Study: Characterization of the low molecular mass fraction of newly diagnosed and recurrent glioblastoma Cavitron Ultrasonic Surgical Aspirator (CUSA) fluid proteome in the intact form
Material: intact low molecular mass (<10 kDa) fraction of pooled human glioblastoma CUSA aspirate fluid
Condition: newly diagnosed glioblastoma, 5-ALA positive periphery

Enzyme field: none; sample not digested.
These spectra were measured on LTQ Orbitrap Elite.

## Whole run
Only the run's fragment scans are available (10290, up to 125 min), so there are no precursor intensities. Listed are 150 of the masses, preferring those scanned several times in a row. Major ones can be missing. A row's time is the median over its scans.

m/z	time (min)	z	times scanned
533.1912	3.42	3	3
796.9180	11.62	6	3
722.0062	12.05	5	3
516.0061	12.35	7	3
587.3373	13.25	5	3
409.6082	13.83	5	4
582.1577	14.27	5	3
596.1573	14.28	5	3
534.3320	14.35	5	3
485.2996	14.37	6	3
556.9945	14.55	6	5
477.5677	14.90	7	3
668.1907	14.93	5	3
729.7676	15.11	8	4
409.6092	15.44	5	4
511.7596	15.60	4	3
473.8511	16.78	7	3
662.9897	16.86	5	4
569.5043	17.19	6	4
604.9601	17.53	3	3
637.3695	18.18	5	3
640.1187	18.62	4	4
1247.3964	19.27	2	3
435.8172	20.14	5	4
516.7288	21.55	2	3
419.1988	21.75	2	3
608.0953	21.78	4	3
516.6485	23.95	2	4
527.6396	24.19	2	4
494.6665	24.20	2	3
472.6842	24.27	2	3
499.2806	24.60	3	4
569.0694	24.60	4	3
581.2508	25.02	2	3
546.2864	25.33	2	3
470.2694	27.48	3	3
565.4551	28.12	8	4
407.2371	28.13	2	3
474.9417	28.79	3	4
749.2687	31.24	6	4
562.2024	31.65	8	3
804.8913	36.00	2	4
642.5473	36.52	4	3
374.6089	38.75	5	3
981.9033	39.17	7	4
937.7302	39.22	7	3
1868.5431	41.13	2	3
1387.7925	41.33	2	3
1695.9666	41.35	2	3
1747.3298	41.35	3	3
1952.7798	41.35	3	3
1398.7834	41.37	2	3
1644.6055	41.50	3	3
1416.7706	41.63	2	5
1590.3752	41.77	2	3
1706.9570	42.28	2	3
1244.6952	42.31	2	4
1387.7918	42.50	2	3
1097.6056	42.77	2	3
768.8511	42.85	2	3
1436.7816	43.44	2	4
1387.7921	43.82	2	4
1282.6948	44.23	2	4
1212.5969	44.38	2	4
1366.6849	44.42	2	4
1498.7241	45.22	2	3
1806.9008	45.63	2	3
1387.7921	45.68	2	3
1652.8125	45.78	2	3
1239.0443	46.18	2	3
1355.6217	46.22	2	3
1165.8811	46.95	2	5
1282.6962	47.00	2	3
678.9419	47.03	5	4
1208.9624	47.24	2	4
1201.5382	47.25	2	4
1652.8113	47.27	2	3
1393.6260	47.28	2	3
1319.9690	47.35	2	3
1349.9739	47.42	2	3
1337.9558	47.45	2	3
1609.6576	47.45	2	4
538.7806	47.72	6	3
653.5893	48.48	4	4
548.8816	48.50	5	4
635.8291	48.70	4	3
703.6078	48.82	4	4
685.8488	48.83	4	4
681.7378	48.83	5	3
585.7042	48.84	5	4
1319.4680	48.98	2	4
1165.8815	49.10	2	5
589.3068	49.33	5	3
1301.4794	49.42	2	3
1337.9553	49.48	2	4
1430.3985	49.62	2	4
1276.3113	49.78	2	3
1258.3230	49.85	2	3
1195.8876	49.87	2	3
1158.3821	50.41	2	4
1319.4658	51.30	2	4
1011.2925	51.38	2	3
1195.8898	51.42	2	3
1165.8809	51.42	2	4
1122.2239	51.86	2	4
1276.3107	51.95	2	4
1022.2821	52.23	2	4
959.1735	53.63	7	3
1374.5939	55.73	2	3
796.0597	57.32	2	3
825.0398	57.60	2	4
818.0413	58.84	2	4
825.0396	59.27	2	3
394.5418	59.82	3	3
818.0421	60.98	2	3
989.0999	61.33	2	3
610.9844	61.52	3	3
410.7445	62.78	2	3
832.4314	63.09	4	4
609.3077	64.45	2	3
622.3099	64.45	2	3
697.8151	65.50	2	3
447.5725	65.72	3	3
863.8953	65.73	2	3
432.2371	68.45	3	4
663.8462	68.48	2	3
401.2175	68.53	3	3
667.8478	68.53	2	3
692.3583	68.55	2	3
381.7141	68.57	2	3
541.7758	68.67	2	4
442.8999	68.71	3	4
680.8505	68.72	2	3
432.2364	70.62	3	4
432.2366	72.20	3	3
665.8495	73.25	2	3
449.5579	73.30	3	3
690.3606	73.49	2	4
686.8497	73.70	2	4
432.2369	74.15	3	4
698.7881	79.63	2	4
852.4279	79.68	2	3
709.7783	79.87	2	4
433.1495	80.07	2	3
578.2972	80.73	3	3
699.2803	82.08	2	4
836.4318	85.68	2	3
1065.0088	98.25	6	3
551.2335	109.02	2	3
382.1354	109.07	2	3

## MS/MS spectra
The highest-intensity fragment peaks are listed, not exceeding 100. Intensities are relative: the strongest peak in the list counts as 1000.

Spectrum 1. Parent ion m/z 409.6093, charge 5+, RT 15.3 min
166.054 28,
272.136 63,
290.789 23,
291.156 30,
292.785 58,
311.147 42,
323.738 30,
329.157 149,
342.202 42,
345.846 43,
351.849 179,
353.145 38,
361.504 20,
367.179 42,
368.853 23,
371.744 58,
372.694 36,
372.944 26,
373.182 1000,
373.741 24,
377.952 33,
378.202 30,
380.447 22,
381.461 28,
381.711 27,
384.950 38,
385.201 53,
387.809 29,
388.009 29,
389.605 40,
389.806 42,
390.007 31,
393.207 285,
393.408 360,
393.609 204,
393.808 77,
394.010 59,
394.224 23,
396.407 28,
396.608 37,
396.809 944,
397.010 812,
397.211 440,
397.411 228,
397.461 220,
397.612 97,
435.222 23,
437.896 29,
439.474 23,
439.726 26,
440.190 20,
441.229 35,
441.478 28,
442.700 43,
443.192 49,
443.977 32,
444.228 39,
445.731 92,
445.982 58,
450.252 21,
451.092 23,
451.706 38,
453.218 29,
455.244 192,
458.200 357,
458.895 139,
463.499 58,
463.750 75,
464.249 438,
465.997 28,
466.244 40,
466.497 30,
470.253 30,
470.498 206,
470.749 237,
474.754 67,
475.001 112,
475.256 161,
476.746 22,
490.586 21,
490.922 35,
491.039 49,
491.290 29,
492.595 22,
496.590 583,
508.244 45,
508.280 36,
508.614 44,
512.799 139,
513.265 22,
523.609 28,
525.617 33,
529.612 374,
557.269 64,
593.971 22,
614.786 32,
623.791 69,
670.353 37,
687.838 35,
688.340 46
Labelled peaks: {"166.054": "y1 +M[+15.9949]", "508.244": "y4 +KDV", "451.706": "y7++ +QEH", "373.182": "y9+++ +SK", "623.791": "y10++ +E", "687.838": "y11++ +K", "458.895": "y11+++", "496.590": "y12+++ +I", "529.612": "y13+++ +V", "272.136": "b2 +RD", "329.157": "b3 +G", "458.200": "b4 +E", "557.269": "b5 +V", "670.353": "b6 +I", "464.249": "b8++ +KE", "593.971": "b15+++", "442.700": "y7-H2O++", "443.192": "y7-NH3++", "614.786": "y10-H2O++", "311.147": "b3-H2O", "440.190": "b4-H2O", "455.244": "b8-H2O++", "396.809": "p-CH4SO^5", "342.202": "int(EVI)", "397.010": "p-CH4SO^5 M+1", "397.211": "p-CH4SO^5 M+2", "397.411": "p-CH4SO^5 M+3", "688.340": "y11++ M+1"}
Peptide call: RDGEVIKESKQEHKDVM[+15.9949] [secure, 98%]
From: Glial fibrillary acidic protein (GFAP, P14136)

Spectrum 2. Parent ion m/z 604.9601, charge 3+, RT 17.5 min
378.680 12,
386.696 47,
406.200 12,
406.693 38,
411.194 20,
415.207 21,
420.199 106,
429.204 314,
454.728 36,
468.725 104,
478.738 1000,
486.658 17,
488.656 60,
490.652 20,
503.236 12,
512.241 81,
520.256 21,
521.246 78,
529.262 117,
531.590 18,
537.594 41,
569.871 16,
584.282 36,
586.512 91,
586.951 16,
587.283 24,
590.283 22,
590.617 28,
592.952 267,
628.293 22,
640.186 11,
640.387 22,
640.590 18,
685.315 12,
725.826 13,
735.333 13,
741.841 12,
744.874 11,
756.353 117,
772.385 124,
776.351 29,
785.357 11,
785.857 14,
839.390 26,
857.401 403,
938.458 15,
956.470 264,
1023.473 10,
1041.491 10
Labelled peaks: {"772.385": "y7", "386.696": "y7++", "956.470": "y9 +PS", "478.738": "y9++", "529.262": "y10++ +T", "628.293": "b6", "685.315": "b7 +G", "756.353": "b8 +A", "378.680": "b8++", "857.401": "b9 +T", "429.204": "b9++", "1041.491": "b11 +PS", "521.246": "b11++", "785.357": "b16++", "938.458": "y9-H2O", "520.256": "y10-H2O++", "584.282": "y12-H2O++", "741.841": "y15-H2O++", "839.390": "b9-H2O", "420.199": "b9-H2O++", "468.725": "b10-H2O++", "1023.473": "b11-H2O", "512.241": "b11-H2O++", "725.826": "b15-H2O++", "776.351": "b16-H2O++", "785.857": "b16++ M+1"}
Peptide call: SPKAEDGATPSPSNETPK [probable, 90%]
From: Myristoylated alanine-rich C-kinase substrate (MARCKS, P29966)

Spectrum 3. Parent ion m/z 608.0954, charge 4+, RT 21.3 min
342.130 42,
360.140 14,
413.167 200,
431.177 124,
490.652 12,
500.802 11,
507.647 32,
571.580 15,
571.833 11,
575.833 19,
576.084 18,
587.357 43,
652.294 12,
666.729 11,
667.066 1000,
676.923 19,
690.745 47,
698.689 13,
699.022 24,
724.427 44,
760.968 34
Labelled peaks: {"676.923": "y12++", "760.968": "y14++ +PA", "507.647": "y14+++", "587.357": "y17+++ +PAA", "667.066": "y20+++ +PAA", "690.745": "y21+++ +A", "724.427": "y22+++ +T", "575.833": "y23++++ +E", "360.140": "b3 +[+42.0106]-SET", "431.177": "b4 +A", "342.130": "b3-H2O", "413.167": "b4-H2O", "652.294": "b7-H2O", "576.084": "y23++++ M+1"}
Peptide call: [+42.0106]-SETAPAAPAAPAPAEKTPVKKKAR [probable, 90%]
From: Histone H1.4 (H1-4, P10412)

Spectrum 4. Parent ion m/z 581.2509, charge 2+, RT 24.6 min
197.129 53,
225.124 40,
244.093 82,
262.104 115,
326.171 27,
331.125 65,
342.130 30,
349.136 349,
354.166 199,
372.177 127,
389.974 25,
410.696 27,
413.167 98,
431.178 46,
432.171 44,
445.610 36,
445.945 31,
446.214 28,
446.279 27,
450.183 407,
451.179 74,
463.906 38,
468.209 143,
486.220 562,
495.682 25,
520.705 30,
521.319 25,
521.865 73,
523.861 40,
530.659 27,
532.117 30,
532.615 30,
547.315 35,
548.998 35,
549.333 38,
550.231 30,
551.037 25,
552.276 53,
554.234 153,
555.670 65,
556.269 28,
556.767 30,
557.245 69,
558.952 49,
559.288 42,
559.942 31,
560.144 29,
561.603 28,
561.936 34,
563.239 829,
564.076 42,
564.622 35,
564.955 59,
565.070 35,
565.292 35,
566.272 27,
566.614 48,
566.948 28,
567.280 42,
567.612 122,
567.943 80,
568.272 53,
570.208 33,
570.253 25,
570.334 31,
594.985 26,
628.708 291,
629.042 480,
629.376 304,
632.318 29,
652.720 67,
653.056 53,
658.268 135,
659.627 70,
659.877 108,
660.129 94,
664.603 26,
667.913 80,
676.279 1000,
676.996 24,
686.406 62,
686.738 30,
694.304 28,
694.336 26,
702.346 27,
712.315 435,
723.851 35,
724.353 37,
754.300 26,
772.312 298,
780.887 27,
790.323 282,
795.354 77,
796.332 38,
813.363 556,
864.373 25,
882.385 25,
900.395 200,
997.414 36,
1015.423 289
Labelled peaks: {"262.104": "y2 +DQ", "349.136": "y3 +S", "450.183": "y4 +T", "676.279": "y6 +PE", "790.323": "y7 +N", "372.177": "b3 +EIE", "486.220": "b4 +N", "712.315": "b6 +PE", "813.363": "b7 +T", "900.395": "b8 +S", "1015.423": "b9 +D", "244.093": "y2-H2O", "331.125": "y3-H2O", "432.171": "y4-H2O", "658.268": "y6-H2O", "772.312": "y7-H2O", "225.124": "b2-H2O", "354.166": "b3-H2O", "468.209": "b4-H2O", "694.304": "b6-H2O", "795.354": "b7-H2O", "796.332": "b7-NH3", "882.385": "b8-H2O", "997.414": "b9-H2O"}
Peptide call: EIENPETSDQ [secure, 99%]
From: Glycophorin-A (GYPA, P02724)

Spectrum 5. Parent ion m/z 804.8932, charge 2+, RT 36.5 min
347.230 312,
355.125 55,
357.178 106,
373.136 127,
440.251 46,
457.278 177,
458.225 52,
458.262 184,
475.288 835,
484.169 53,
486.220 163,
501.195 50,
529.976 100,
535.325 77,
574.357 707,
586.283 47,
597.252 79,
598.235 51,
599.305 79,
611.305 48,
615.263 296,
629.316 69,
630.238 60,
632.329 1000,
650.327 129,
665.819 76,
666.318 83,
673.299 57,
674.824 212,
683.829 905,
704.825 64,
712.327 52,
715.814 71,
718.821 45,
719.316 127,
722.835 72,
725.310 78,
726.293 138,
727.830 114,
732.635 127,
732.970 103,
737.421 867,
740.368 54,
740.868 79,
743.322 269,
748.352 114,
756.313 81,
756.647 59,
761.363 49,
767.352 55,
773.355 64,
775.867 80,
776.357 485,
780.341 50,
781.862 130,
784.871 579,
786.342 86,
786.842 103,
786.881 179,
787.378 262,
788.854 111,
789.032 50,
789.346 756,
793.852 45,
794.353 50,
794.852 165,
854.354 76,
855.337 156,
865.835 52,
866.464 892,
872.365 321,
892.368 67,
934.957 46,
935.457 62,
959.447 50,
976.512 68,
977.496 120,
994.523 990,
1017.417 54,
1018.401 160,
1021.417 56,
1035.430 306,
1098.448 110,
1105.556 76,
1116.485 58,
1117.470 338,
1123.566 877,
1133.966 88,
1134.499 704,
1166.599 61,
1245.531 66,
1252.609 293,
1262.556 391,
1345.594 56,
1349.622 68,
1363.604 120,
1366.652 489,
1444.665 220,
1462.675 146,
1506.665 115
Labelled peaks: {"347.230": "y3 +TVK", "475.288": "y4 +Q", "574.357": "y5 +V", "737.421": "y6 +Y", "866.464": "y7 +E", "994.523": "y8 +Q", "1123.566": "y9 +E", "1252.609": "y10 +E", "1366.652": "y11 +N", "683.829": "y11++", "748.352": "y12++ +E", "357.178": "b3 +IEN", "486.220": "b4 +E", "615.263": "b5 +E", "743.322": "b6 +Q", "872.365": "b7 +E", "1035.430": "b8 +Y", "1134.499": "b9 +V", "1262.556": "b10 +Q", "1363.604": "b11 +T", "1462.675": "b12 +V", "457.278": "y4-H2O", "458.262": "y4-NH3", "976.512": "y8-H2O", "977.496": "y8-NH3", "1105.556": "y9-H2O", "1349.622": "y11-NH3", "674.824": "y11-H2O++", "597.252": "b5-H2O", "598.235": "b5-NH3", "725.310": "b6-H2O", "726.293": "b6-NH3", "854.354": "b7-H2O", "855.337": "b7-NH3", "1017.417": "b8-H2O", "1018.401": "b8-NH3", "1116.485": "b9-H2O", "1117.470": "b9-NH3", "1245.531": "b10-NH3", "1345.594": "b11-H2O", "1444.665": "b12-H2O", "458.225": "a4", "355.125": "int(ENE-H2O)", "373.136": "int(ENE)", "501.195": "int(NEEQ)"}
Peptide call: IENEEQEYVQTVK [secure, 99%]
From: Annexin A1 (ANXA1, P04083)

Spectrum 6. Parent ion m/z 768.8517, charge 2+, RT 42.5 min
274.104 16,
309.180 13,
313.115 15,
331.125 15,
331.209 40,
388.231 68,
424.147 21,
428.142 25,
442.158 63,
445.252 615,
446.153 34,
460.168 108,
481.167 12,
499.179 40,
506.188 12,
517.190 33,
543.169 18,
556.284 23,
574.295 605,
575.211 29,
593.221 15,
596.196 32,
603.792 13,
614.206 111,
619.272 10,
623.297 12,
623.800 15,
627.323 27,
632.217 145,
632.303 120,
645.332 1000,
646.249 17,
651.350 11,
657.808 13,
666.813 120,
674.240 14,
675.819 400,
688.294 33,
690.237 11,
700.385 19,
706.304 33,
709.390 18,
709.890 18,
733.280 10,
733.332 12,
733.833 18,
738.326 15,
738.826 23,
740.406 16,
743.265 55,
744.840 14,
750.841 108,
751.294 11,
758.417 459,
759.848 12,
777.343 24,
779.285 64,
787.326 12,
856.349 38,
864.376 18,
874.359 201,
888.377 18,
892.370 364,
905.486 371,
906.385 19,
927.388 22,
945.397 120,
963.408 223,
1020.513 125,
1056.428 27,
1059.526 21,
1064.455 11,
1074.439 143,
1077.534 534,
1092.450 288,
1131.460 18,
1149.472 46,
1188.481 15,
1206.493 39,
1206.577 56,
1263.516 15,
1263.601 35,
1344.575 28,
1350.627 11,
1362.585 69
Labelled peaks: {"331.209": "y3 +GVR", "388.231": "y4 +G", "445.252": "y5 +G", "574.295": "y6 +E", "645.332": "y7 +A", "758.417": "y8 +L", "905.486": "y9 +F", "1020.513": "y10 +D", "1077.534": "y11 +G", "1206.577": "y12 +E", "603.792": "y12++", "1263.601": "y13 +G", "632.303": "y13++", "1350.627": "y14 +S", "675.819": "y14++", "733.332": "y15++ +D", "274.104": "b3 +ADS", "331.125": "b4 +G", "460.168": "b5 +E", "517.190": "b6 +G", "632.217": "b7 +D", "779.285": "b8 +F", "892.370": "b9 +L", "963.408": "b10 +A", "1092.450": "b11 +E", "1149.472": "b12 +G", "1206.493": "b13 +G", "1263.516": "b14 +G", "1362.585": "b15 +V", "556.284": "y6-H2O", "627.323": "y7-H2O", "740.406": "y8-H2O", "1059.526": "y11-H2O", "623.297": "y13-H2O++", "666.813": "y14-H2O++", "313.115": "b4-H2O", "442.158": "b5-H2O", "499.179": "b6-H2O", "614.206": "b7-H2O", "874.359": "b9-H2O", "945.397": "b10-H2O", "1074.439": "b11-H2O", "1131.460": "b12-H2O", "1188.481": "b13-H2O", "1344.575": "b15-H2O", "751.294": "a8", "864.376": "a9", "1064.455": "a11", "759.848": "p-H2O++", "623.800": "y13-H2O++ M+1", "733.833": "y15++ M+1"}
Peptide call: ADSGEGDFLAEGGGVR [secure, 99%]
From: Fibrinogen alpha chain (FGA, P02671)

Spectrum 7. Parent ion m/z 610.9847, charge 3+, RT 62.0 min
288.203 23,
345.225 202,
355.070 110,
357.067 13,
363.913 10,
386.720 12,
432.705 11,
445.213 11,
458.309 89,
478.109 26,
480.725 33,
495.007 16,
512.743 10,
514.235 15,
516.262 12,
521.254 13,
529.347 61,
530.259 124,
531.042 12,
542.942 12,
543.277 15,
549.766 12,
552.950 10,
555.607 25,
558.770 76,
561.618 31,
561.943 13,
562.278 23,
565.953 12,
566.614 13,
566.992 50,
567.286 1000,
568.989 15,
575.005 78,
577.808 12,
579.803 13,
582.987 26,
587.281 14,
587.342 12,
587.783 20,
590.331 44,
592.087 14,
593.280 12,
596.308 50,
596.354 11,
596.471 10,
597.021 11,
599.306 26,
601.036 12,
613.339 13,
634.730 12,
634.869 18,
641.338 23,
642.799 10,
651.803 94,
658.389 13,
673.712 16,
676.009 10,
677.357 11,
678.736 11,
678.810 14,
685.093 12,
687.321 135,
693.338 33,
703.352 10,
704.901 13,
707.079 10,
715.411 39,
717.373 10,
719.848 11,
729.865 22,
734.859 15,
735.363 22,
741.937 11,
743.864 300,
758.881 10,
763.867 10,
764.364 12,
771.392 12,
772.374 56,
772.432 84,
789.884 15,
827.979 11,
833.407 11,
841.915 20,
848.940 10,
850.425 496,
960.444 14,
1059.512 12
Labelled peaks: {"288.203": "y2 +LR", "458.309": "y4 +GI", "529.347": "y5 +A", "658.389": "y6 +E", "772.432": "y7 +N", "386.720": "y7++", "1059.512": "b9", "530.259": "b9++", "587.281": "b10++ +N", "651.803": "b11++ +E", "687.321": "b12++ +A", "772.374": "b14++ +GI", "521.254": "b9-H2O++", "642.799": "b11-H2O++", "678.810": "b12-NH3++", "763.867": "b14-NH3++", "587.783": "b10++ M+1", "764.364": "b14-NH3++ M+1"}
Peptide call: EDM[+15.9949]IRLGDLNEAGILR [probable, 85%]
From: Unconventional myosin-VIIa (MYO7A, Q13402)

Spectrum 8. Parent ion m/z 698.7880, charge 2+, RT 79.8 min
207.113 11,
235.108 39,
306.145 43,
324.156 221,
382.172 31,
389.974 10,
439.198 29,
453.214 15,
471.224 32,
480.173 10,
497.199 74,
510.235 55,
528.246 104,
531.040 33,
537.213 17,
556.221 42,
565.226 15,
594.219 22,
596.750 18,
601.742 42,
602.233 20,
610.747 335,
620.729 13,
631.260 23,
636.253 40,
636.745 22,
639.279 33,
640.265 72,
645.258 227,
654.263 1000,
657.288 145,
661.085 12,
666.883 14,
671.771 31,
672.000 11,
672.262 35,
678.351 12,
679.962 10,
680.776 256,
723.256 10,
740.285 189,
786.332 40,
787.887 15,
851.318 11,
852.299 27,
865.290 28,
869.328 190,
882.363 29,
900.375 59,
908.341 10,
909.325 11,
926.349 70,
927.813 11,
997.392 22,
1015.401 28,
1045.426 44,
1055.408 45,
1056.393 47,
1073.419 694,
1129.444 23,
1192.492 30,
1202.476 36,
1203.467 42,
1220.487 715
Labelled peaks: {"324.156": "y3 +FSA", "471.224": "y4 +F", "528.246": "y5 +G", "657.288": "y6 +E", "786.332": "y7 +E", "900.375": "y8 +N", "1015.401": "y9 +D", "1129.444": "y10 +N", "382.172": "b4", "497.199": "b5 +D", "740.285": "b7 +NE", "869.328": "b8 +E", "926.349": "b9 +G", "1073.419": "b10 +F", "1220.487": "b11 +F", "306.145": "y3-H2O", "453.214": "y4-H2O", "510.235": "y5-H2O", "639.279": "y6-H2O", "882.363": "y8-H2O", "997.392": "y9-H2O", "480.173": "b5-NH3", "594.219": "b6-NH3", "723.256": "b7-NH3", "851.318": "b8-H2O", "852.299": "b8-NH3", "908.341": "b9-H2O", "909.325": "b9-NH3", "1055.408": "b10-H2O", "1056.393": "b10-NH3", "1202.476": "b11-H2O", "1203.467": "b11-NH3", "1045.426": "a10", "1192.492": "a11", "207.113": "int(FS-CO)", "235.108": "int(FS)", "439.198": "int(GFFS)"}
Peptide call: [-17.0265]-QGVNDNEEGFFSA [secure, 99%]
From: Fibrinogen beta chain (FGB, P02675)

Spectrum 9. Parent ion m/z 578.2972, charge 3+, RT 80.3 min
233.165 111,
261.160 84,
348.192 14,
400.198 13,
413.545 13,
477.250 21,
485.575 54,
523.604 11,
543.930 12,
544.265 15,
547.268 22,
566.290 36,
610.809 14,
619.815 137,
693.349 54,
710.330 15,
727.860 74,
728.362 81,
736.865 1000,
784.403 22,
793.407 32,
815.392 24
Labelled peaks: {"400.198": "y3 +PHF", "547.268": "y4 +F", "710.330": "y5 +Y", "619.815": "y10++", "736.865": "y12++ +SF", "793.407": "y13++ +L", "261.160": "b2 +FL", "348.192": "b3 +S", "784.403": "b13++", "610.809": "y10-H2O++", "727.860": "y12-H2O++", "477.250": "b4-H2O", "233.165": "a2", "728.362": "y12-H2O++ M+1"}
Peptide call: FLSFPTTKTYFPHF [secure, 99%]
From: Hemoglobin subunit alpha (HBA1, P69905) (or a close relative)

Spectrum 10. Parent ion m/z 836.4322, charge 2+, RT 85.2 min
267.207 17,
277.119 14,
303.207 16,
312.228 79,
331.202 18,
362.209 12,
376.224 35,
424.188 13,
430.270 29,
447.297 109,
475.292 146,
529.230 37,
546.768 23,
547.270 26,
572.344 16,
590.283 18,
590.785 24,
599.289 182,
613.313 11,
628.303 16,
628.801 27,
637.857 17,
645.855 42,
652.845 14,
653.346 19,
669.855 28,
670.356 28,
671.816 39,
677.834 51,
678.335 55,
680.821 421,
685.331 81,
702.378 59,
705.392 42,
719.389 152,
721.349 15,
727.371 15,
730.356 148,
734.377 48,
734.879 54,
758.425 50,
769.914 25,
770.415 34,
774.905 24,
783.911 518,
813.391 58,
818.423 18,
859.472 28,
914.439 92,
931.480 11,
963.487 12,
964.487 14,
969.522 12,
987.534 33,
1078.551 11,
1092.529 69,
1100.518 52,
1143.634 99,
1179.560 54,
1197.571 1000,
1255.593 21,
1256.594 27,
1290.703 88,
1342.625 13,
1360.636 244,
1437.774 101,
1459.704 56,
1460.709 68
Labelled peaks: {"529.230": "y4", "685.331": "y5 +R", "813.391": "y6 +Q", "914.439": "y7 +T", "1100.518": "y8 +W", "1197.571": "y9 +P", "599.289": "y9++", "1360.636": "y10 +Y", "680.821": "y10++", "1459.704": "y11 +V", "730.356": "y11++", "312.228": "b3 +LVV", "475.292": "b4 +Y", "572.344": "b5 +P", "758.425": "b6 +W", "859.472": "b7 +T", "987.534": "b8 +Q", "1143.634": "b9 +R", "1290.703": "b10 +F", "645.855": "b10++", "1437.774": "b11 +F", "719.389": "b11++", "783.911": "b12++ +E", "1179.560": "y9-H2O", "590.283": "y9-H2O++", "1342.625": "y10-H2O", "671.816": "y10-H2O++", "721.349": "y11-H2O++", "969.522": "b8-H2O", "774.905": "b12-H2O++", "447.297": "a4", "277.119": "int(FE)", "362.209": "int(VVY)", "424.188": "int(FFE)", "590.785": "y9-H2O++ M+1", "1460.709": "y11 M+1"}
Peptide call: LVVYPWTQRFFES [secure, 99%]
From: Hemoglobin subunit beta (HBB, P68871) (or a close relative)

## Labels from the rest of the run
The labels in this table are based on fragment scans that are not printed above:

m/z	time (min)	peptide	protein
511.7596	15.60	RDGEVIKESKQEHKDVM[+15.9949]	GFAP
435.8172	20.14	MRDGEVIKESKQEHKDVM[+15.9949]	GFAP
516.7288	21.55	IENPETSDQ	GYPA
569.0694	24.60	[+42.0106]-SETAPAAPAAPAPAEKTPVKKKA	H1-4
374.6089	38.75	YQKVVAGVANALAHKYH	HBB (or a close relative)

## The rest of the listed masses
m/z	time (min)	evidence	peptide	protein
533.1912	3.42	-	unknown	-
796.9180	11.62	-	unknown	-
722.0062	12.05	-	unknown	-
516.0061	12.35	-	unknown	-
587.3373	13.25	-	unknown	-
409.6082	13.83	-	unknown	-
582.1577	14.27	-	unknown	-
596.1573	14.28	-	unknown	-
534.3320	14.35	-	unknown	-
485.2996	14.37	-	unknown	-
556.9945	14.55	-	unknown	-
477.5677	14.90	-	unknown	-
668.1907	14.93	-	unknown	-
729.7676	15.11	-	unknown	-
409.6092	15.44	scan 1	RDGEVIKESKQEHKDVM[+15.9949]	GFAP
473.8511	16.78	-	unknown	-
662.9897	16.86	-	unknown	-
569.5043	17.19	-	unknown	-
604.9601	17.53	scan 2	SPKAEDGATPSPSNETPK	MARCKS
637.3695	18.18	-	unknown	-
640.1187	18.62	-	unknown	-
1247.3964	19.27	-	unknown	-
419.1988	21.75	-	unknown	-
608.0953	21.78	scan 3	[+42.0106]-SETAPAAPAAPAPAEKTPVKKKAR	H1-4
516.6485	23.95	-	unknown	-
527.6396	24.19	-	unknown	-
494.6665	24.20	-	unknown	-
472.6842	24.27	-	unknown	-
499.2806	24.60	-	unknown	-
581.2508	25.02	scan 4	EIENPETSDQ	GYPA
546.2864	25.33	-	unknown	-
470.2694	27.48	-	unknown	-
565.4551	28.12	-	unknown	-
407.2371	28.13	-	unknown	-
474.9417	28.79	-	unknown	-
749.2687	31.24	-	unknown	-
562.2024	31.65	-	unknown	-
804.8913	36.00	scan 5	IENEEQEYVQTVK	ANXA1
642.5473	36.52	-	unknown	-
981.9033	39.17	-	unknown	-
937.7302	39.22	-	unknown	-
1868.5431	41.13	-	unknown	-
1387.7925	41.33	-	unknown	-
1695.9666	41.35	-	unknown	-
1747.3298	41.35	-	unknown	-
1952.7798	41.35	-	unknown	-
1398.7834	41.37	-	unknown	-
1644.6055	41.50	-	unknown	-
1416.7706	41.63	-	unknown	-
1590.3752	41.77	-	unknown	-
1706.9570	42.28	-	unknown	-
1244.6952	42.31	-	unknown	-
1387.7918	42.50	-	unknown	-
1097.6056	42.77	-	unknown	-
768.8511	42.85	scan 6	ADSGEGDFLAEGGGVR	FGA
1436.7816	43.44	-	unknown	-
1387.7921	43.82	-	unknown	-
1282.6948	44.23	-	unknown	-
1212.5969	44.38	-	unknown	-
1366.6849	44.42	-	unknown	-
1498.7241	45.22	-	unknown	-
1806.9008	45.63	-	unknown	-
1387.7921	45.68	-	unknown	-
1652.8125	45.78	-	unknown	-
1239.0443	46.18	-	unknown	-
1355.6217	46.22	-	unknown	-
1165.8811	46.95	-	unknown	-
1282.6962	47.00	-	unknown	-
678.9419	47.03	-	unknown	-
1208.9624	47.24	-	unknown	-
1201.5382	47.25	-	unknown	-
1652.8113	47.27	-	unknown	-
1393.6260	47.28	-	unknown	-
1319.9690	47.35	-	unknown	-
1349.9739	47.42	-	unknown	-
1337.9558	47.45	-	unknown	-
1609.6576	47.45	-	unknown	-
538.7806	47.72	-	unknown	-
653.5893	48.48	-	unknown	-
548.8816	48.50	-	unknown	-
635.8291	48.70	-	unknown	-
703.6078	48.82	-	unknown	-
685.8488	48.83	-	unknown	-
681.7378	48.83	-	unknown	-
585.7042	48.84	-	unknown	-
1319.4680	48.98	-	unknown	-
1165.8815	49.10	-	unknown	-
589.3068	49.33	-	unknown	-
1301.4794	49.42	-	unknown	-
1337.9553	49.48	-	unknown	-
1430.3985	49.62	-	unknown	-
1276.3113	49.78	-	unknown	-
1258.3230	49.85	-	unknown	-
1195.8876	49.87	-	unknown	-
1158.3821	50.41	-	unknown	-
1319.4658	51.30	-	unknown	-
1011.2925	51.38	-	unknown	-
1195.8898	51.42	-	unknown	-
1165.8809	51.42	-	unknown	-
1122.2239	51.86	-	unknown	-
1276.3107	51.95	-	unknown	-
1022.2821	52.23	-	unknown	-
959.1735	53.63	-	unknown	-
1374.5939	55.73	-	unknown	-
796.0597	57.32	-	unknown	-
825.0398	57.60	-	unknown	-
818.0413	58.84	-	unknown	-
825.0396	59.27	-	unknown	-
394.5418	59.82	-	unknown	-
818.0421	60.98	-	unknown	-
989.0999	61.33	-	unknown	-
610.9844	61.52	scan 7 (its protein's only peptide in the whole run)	EDM[+15.9949]IRLGDLNEAGILR	MYO7A (rests on one peptide)
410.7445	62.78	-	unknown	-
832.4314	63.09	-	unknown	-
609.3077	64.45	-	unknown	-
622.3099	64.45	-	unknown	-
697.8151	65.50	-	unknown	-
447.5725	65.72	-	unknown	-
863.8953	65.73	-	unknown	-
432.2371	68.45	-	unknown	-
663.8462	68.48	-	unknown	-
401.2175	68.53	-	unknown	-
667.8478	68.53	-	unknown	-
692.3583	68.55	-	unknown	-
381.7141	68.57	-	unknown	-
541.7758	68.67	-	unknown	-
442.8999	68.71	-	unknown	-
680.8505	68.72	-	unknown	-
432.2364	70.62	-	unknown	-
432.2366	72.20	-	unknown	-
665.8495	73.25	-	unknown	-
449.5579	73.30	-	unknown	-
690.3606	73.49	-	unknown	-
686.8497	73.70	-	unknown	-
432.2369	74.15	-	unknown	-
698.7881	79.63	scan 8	[-17.0265]-QGVNDNEEGFFSA	FGB
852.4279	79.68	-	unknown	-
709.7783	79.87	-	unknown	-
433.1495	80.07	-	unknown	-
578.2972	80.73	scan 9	FLSFPTTKTYFPHF	HBA1 (or a close relative)
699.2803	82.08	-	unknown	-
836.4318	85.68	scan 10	LVVYPWTQRFFES	HBB (or a close relative)
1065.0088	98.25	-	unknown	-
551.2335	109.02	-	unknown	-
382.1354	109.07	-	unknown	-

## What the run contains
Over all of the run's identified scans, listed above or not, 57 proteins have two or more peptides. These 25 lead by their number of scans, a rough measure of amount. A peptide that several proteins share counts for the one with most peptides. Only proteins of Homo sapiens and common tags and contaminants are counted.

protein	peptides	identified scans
Hemoglobin subunit beta (HBB, P68871)	39	418
Hemoglobin subunit alpha (HBA1, P69905)	37	73
Glial fibrillary acidic protein (GFAP, P14136)	27	53
Histone H1.4 (H1-4, P10412)	34	49
Myelin basic protein (MBP, P02686)	34	41
Vimentin (VIM, P08670)	24	32
Thymosin beta-4 (TMSB4X, P62328)	16	22
Fibrinogen alpha chain (FGA, P02671)	16	21
Actin, cytoplasmic 1 (ACTB, P60709)	18	20
Tubulin alpha-1A chain (TUBA1A, Q71U36) (or a close relative)	16	17
Fibrinogen beta chain (FGB, P02675)	7	16
Dihydropyrimidinase-related protein 2 (DPYSL2, Q16555)	9	15
Glyceraldehyde-3-phosphate dehydrogenase (GAPDH, P04406)	12	12
Glycophorin-A (GYPA, P02724)	5	12
Myristoylated alanine-rich C-kinase substrate (MARCKS, P29966)	6	11
Albumin (ALB, P02768)	6	9
Histone H1.5 (H1-5, P16401)	7	8
Macrophage migration inhibitory factor (MIF, P14174)	4	7
Apolipoprotein A-I (APOA1, P02647)	5	6
Non-histone chromosomal protein HMG-17 (HMGN2, P05204)	3	6
Aquaporin-4 (AQP4, P55087)	5	5
Microtubule-associated protein 4 (MAP4, P27816)	5	5
Apolipoprotein A-II (APOA2, P02652)	4	5
Histone H1.2 (H1-2, P16403)	3	5
CD99 antigen (CD99, P14209)	4	4